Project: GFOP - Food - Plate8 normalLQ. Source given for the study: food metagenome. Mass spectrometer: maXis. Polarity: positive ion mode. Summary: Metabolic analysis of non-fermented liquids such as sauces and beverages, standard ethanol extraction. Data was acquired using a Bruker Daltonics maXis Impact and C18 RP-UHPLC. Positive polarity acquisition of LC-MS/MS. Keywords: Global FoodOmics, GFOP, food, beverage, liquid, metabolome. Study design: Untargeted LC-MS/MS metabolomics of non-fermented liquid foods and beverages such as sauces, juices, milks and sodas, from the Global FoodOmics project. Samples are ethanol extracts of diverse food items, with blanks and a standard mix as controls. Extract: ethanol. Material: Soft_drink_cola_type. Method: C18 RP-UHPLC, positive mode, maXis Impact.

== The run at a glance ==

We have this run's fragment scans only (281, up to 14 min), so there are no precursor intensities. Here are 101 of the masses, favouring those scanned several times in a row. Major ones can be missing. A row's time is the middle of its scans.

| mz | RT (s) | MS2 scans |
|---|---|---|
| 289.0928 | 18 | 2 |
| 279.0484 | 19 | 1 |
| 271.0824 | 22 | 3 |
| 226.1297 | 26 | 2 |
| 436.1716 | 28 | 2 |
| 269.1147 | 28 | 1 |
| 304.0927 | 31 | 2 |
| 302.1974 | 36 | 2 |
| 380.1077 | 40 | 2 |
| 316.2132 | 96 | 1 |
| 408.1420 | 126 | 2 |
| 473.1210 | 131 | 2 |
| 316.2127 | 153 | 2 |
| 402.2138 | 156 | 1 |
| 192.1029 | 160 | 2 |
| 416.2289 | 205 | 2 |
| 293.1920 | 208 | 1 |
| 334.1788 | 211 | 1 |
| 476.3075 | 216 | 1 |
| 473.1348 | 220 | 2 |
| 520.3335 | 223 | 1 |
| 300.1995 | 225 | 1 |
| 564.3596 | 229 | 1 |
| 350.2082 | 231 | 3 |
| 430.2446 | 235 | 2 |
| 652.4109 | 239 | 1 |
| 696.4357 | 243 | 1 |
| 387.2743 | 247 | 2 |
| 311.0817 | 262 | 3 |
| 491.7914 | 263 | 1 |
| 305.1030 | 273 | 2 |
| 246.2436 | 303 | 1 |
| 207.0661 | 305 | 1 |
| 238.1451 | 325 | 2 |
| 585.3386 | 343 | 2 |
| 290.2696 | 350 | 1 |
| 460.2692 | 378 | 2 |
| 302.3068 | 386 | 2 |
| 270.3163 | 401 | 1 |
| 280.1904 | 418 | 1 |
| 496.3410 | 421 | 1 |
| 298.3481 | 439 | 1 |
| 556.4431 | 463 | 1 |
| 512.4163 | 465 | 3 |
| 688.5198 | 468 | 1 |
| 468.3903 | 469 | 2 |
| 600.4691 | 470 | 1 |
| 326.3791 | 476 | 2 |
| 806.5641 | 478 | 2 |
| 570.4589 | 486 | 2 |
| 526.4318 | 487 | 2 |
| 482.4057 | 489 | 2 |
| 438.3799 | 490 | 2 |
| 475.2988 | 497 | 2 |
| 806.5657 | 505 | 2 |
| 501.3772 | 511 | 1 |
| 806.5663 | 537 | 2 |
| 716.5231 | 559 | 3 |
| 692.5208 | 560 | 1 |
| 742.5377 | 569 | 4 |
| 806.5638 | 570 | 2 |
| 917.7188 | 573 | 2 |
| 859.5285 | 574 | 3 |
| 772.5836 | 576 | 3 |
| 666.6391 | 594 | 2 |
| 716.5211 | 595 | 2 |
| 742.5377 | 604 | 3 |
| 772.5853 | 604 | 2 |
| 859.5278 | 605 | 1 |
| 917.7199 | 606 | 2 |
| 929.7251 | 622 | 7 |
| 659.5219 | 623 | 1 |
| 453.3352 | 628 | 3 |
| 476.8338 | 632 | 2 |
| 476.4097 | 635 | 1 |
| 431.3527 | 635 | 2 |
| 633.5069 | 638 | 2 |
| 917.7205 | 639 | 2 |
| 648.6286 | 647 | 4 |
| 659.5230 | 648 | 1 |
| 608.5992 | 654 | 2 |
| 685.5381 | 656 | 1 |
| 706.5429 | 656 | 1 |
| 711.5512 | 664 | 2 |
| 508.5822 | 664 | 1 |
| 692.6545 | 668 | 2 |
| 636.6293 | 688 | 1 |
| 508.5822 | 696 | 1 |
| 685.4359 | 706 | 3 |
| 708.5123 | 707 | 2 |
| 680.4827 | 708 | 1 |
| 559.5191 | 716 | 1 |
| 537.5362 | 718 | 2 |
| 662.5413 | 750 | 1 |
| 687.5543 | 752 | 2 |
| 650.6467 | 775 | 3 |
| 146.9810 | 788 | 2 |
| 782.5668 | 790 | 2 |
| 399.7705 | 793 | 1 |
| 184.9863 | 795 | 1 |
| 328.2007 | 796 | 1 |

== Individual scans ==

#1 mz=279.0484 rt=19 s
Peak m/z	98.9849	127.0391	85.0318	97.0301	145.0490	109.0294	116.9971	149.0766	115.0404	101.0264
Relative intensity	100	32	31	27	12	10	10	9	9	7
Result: Assigned product ions: 127.0391 C6H7O3+, 98.9849 H4O4P+. Tentatively O=P(O)(O)OC(O)C(O)C(O)C(O)C(O)CO (C6H15O10P, [M+H]+).
Ranked candidates for C6H15O10P [M+H]+:
O=P(O)(O)OC(O)C(O)C(O)C(O)C(O)CO 0.52
other 0.48

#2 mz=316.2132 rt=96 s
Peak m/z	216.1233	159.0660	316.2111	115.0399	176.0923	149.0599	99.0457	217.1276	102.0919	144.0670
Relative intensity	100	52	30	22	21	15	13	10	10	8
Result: Tentatively COC(=O)CCC(=O)OCCN1C(C)(C)CC(O)CC1(C)C (C16H29NO5, [M+H]+).
Ranked candidates for C16H29NO5 [M+H]+:
COC(=O)CCC(=O)OCCN1C(C)(C)CC(O)CC1(C)C 0.64
C=C(CC(=O)OC)OOCCN1C(C)(C)CC(O)CC1(C)C 0.06
COC(=O)CCC(=O)OCCN1C(C)(C)CCC(O)C1(C)C 0.03
other 0.27

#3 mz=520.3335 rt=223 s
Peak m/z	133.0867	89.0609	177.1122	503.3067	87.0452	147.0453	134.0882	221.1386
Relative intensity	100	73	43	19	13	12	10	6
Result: Assigned product ions: 503.3067 C22H47O12+, 221.1386 C10H21O5+, 177.1122 C8H17O4+, 133.0867 C6H13O3+, 89.0609 C4H9O2+, 87.0452 C4H7O2+. [M+NH4]+ of undecaethylene glycol (C22H46O12); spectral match. OCCOCCOCCOCCOCCOCCOCCOCCOCCOCCOCCO

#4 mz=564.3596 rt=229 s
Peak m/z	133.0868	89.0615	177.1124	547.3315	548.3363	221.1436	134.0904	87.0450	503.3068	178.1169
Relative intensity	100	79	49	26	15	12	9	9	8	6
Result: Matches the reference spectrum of dodecaethylene glycol. Formula C24H50O13, ion [M+NH4]+, structure OCCOCCOCCOCCOCCOCCOCCOCCOCCOCCOCCOCCO. Isomers are not excluded.

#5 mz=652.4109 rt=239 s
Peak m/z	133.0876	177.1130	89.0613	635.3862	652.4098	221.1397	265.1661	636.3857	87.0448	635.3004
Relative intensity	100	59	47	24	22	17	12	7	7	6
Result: Tentative: HO-PEG14-OH (C28H58O15, [M+NH4]+), OCCOCCOCCOCCOCCOCCOCCOCCOCCOCCOCCOCCOCCOCCO, or a close isomer.

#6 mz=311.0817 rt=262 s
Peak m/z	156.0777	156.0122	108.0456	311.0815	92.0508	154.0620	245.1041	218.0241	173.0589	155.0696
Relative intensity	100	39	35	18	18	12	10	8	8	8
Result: Fragments: 156.0777 C6H10N3O2+, 156.0122 C6H6NO2S+, 108.0456 C6H6NO+. [M+H]+ of C12H14N4O4S, probably Sulfadimethoxine, COc1cc(NS(=O)(=O)c2ccc(N)cc2)nc(OC)n1. Class: Benzene and substituted derivatives.
Ranked candidates for C12H14N4O4S [M+H]+:
Sulfadimethoxine, COc1cc(NS(=O)(=O)c2ccc(N)cc2)nc(OC)n1 0.79
sulphamoprine, COc1cc(OC)nc(NS(=O)(=O)c2ccc(N)cc2)n1 0.09
Sulfadoxine, COc1ncnc(NS(=O)(=O)c2ccc(N)cc2)c1OC 0.05
other 0.07

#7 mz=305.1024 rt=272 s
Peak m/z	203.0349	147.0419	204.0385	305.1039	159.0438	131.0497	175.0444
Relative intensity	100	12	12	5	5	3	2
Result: Assigned ions: 203.0349 C11H7O4+, 159.0438 C10H7O2+, 131.0497 C9H7O+. Level 2: Oxypeucedanin | C16H16O6 | [M+H]+ | CC(C)(O)C(O)COc1c2ccoc2cc2oc(=O)ccc12 Stereochemistry is not determined.

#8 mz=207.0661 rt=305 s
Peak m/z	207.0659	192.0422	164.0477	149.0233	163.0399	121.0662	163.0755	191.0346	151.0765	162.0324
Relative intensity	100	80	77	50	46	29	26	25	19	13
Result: [M+H]+ of Citropten (C11H10O4); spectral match. COc1cc(OC)c2ccc(=O)oc2c1

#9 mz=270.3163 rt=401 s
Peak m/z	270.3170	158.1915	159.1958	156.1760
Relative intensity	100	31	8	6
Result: [M]+ of C18H40N, probably Dimethyldioctylammonium, CCCCCCCC[N+](C)(C)CCCCCCCC.
Ranked candidates for C18H40N [M]+:
Dimethyldioctylammonium, CCCCCCCC[N+](C)(C)CCCCCCCC 0.83
other 0.17

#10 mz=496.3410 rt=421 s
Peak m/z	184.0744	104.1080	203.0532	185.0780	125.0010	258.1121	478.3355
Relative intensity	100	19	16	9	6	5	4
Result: lysophosphatidylcholine; LPC 16:0; C24H50NO7P; [M+H]+.

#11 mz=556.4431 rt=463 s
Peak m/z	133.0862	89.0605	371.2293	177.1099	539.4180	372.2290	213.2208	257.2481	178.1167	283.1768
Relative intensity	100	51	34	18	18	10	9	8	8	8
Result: Assigned ions: 539.4180 C28H59O9+, 371.2293 C16H35O9+, 133.0862 C6H13O3+, 89.0605 C4H9O2+. Likely Octaethylene glycol monododecyl ether, CCCCCCCCCCCCOCCOCCOCCOCCOCCOCCOCCOCCO or a close isomer (C28H58O9, [M+NH4]+). Class: Organooxygen compounds.

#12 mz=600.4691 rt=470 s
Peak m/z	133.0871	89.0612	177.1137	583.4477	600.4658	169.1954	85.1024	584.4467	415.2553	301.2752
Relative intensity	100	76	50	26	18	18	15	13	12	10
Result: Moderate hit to Polidocanol, CCCCCCCCCCCCOCCOCCOCCOCCOCCOCCOCCOCCOCCO; C30H62O10 as [M+NH4]+. The formula is firmer than the structure. The spectrum does not place double bonds or branches.

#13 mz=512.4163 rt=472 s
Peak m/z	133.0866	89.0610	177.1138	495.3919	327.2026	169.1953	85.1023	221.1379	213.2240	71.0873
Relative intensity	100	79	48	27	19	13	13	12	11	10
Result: Tentatively Dodecylheptaglycol, CCCCCCCCCCCCOCCOCCOCCOCCOCCOCCOCCO or a related isomer (C26H54O8, [M+NH4]+).

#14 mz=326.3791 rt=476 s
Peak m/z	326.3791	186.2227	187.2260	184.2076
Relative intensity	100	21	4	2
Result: [M]+ of C22H48N: Didecyl-dimethylammonium, CCCCCCCCCC[N+](C)(C)CCCCCCCCCC, or an isomer much like it.

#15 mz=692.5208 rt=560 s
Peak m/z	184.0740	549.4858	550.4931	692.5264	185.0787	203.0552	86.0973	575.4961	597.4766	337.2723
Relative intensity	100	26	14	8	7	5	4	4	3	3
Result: Peaks explained: 184.0740 C5H15NO4P+, 86.0973 C5H12N+. Level 3: PC 29:0 | C37H74NO8P | [M+H]+.

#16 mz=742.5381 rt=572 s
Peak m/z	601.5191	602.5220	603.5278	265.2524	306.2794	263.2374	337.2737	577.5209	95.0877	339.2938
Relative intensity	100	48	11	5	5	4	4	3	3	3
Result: Fragment formulas: 306.2794 C20H36NO+, 265.2524 C18H33O+, 263.2374 C18H31O+. Level 3: PE 36:3 | C41H76NO8P | [M+H]+. Sum composition; the individual chains are not resolved.

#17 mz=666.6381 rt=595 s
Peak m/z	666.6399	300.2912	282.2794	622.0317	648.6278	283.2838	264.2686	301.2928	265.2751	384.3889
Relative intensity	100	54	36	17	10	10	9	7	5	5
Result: Likely the lipid Cer 42:1;O3 (C42H83NO4, [M+H]+).

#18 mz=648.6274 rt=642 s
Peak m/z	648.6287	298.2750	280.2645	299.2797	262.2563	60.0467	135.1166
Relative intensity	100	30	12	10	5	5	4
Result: Likely the lipid Cer 42:2;O2 (C42H81NO3, [M+H]+).

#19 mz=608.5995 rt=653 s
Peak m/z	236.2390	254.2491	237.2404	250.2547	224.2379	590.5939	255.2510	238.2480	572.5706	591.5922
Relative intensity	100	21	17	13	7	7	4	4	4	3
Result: Assigned product ions: 590.5939 C39H76NO2+, 254.2491 C16H32NO+, 250.2547 C17H32N+, 236.2390 C16H30N+, 224.2379 C15H30N+. Tentatively the lipid Cer 39:1;O2 (C39H77NO3, [M+H]+).

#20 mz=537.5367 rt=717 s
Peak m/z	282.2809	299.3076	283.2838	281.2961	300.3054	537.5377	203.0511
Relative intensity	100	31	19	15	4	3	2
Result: Tentatively N-[2-(hexadecanoylamino)ethyl]hexadecanamide, CCCCCCCCCCCCCCCC(=O)NCCNC(=O)CCCCCCCCCCCCCCC or a related isomer (C34H68N2O2, [M+H]+).

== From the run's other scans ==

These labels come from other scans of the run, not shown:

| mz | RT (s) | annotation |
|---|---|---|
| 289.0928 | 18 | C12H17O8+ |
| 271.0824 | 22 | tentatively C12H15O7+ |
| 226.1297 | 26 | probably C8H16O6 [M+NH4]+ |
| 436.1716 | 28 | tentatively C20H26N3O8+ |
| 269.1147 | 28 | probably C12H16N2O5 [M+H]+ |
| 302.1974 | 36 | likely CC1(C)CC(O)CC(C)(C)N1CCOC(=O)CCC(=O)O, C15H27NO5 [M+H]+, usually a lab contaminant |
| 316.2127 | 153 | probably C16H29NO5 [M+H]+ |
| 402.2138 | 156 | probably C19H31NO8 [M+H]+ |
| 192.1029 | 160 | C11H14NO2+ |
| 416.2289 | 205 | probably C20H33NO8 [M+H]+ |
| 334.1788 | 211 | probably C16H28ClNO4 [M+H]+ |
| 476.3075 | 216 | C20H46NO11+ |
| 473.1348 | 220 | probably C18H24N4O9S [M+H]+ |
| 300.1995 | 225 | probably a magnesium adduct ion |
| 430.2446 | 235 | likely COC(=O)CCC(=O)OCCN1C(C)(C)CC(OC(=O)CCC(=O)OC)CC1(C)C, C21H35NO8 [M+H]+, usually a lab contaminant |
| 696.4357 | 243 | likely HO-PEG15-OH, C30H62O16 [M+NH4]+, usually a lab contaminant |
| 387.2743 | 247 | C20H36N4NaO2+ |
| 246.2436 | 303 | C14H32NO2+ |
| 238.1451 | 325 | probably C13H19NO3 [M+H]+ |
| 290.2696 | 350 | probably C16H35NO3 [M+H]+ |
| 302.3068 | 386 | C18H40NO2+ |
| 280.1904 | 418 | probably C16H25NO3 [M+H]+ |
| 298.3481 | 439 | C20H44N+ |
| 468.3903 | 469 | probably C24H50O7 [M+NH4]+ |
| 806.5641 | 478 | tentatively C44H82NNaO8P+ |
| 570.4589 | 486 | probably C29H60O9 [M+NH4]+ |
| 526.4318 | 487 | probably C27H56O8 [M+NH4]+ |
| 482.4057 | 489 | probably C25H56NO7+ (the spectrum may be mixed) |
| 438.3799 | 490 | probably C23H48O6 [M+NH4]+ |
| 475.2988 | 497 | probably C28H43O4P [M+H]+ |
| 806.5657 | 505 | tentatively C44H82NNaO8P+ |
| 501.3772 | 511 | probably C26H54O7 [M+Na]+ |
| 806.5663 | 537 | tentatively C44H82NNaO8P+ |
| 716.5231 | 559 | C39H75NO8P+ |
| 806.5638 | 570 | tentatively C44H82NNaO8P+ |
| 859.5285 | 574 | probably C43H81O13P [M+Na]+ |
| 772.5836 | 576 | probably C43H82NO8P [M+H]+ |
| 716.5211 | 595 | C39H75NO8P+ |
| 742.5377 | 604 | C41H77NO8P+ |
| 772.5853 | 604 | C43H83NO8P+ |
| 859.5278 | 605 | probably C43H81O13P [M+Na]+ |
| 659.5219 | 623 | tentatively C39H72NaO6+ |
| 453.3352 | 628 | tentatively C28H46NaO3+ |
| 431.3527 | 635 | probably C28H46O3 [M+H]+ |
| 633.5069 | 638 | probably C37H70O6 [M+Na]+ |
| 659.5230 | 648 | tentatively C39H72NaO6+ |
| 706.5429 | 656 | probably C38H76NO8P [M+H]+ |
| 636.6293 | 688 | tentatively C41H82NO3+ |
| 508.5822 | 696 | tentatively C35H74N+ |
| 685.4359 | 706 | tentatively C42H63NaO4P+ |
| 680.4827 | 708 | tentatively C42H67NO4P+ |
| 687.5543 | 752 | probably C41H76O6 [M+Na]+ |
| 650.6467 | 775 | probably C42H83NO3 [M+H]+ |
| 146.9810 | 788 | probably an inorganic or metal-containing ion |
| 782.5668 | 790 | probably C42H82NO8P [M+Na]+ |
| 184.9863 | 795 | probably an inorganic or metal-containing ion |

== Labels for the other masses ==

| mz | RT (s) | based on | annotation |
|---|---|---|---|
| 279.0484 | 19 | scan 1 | tentatively O=P(O)(O)OC(O)C(O)C(O)C(O)C(O)CO, C6H15O10P [M+H]+ |
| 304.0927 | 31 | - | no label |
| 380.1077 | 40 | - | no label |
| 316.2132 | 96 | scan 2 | tentatively COC(=O)CCC(=O)OCCN1C(C)(C)CC(O)CC1(C)C, C16H29NO5 [M+H]+, usually a lab contaminant |
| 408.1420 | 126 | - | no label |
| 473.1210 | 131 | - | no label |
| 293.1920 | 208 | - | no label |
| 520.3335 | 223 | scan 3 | putatively undecaethylene glycol, C22H46O12 [M+NH4]+, usually a lab contaminant |
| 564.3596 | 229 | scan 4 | putatively dodecaethylene glycol, C24H50O13 [M+NH4]+, usually a lab contaminant |
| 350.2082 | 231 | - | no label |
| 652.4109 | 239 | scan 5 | tentatively HO-PEG14-OH or an isomer, C28H58O15 [M+NH4]+, usually a lab contaminant |
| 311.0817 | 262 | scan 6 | likely Sulfadimethoxine, C12H14N4O4S [M+H]+, often an added standard |
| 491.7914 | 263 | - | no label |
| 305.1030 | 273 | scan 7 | putatively Oxypeucedanin, C16H16O6 [M+H]+ |
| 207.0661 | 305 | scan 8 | putatively Citropten, C11H10O4 [M+H]+ |
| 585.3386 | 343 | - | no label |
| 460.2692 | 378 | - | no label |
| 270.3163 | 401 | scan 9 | likely Dimethyldioctylammonium, C18H40N [M]+, usually a lab contaminant |
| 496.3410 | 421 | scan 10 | LPC 16:0, C24H50NO7P [M+H]+ |
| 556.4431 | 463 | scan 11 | likely Octaethylene glycol monododecyl ether or an isomer, C28H58O9 [M+NH4]+, usually a lab contaminant |
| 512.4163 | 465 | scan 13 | tentatively Dodecylheptaglycol or an isomer, C26H54O8 [M+NH4]+, usually a lab contaminant |
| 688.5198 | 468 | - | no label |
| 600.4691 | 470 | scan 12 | tentatively Polidocanol or an isomer, C30H62O10 [M+NH4]+, usually a lab contaminant |
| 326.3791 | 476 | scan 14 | Didecyl-dimethylammonium or an isomer, C22H48N [M]+, usually a lab contaminant |
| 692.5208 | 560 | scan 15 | PC 29:0, C37H74NO8P [M+H]+ |
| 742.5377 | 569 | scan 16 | PE 36:3, C41H76NO8P [M+H]+ |
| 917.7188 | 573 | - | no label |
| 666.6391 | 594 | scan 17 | likely Cer 42:1;O3, C42H83NO4 [M+H]+ |
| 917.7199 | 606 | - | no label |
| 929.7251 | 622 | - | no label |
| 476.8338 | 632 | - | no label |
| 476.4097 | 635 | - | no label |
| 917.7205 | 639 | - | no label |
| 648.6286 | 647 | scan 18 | likely Cer 42:2;O2, C42H81NO3 [M+H]+ |
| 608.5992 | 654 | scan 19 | tentatively Cer 39:1;O2, C39H77NO3 [M+H]+ |
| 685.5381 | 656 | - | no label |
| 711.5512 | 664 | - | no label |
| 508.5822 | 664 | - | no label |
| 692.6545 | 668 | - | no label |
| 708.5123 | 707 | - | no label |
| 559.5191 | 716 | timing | probably [M+Na]+ of the molecule that gives 537.5362 (tentatively N-[2-(hexadecanoylamino)ethyl]hexadecanamide or an isomer), usually a lab contaminant |
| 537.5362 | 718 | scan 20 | tentatively N-[2-(hexadecanoylamino)ethyl]hexadecanamide or an isomer, C34H68N2O2 [M+H]+, usually a lab contaminant |
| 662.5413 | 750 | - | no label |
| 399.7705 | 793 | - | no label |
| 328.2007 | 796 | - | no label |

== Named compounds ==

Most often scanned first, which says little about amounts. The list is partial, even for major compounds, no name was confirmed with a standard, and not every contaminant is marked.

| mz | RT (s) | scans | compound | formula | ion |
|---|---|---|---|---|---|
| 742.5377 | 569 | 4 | PE 36:3 | C41H76NO8P | [M+H]+ |
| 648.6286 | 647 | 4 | likely Cer 42:2;O2 | C42H81NO3 | [M+H]+ |
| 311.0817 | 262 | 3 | likely Sulfadimethoxine, often an added standard | C12H14N4O4S | [M+H]+ |
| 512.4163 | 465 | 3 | tentatively Dodecylheptaglycol or an isomer, usually a lab contaminant | C26H54O8 | [M+NH4]+ |
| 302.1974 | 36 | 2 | likely CC1(C)CC(O)CC(C)(C)N1CCOC(=O)CCC(=O)O, usually a lab contaminant | C15H27NO5 | [M+H]+ |
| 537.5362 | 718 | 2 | tentatively N-[2-(hexadecanoylamino)ethyl]hexadecanamide or an isomer, usually a lab contaminant | C34H68N2O2 | [M+H]+ |
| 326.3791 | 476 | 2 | Didecyl-dimethylammonium or an isomer, usually a lab contaminant | C22H48N | [M]+ |
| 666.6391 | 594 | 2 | likely Cer 42:1;O3 | C42H83NO4 | [M+H]+ |
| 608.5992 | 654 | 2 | tentatively Cer 39:1;O2 | C39H77NO3 | [M+H]+ |
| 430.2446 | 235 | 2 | likely COC(=O)CCC(=O)OCCN1C(C)(C)CC(OC(=O)CCC(=O)OC)CC1(C)C, usually a lab contaminant | C21H35NO8 | [M+H]+ |
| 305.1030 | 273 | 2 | putatively Oxypeucedanin | C16H16O6 | [M+H]+ |
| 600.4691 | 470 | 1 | tentatively Polidocanol or an isomer, usually a lab contaminant | C30H62O10 | [M+NH4]+ |
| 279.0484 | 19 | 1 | tentatively O=P(O)(O)OC(O)C(O)C(O)C(O)C(O)CO | C6H15O10P | [M+H]+ |
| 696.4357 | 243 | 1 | likely HO-PEG15-OH, usually a lab contaminant | C30H62O16 | [M+NH4]+ |
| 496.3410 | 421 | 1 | LPC 16:0 | C24H50NO7P | [M+H]+ |
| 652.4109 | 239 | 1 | tentatively HO-PEG14-OH or an isomer, usually a lab contaminant | C28H58O15 | [M+NH4]+ |
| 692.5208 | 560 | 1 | PC 29:0 | C37H74NO8P | [M+H]+ |
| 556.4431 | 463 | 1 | likely Octaethylene glycol monododecyl ether or an isomer, usually a lab contaminant | C28H58O9 | [M+NH4]+ |
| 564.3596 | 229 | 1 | putatively dodecaethylene glycol, usually a lab contaminant | C24H50O13 | [M+NH4]+ |
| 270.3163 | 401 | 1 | likely Dimethyldioctylammonium, usually a lab contaminant | C18H40N | [M]+ |
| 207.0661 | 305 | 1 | putatively Citropten | C11H10O4 | [M+H]+ |
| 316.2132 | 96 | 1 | tentatively COC(=O)CCC(=O)OCCN1C(C)(C)CC(O)CC1(C)C, usually a lab contaminant | C16H29NO5 | [M+H]+ |
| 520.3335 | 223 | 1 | putatively undecaethylene glycol, usually a lab contaminant | C22H46O12 | [M+NH4]+ |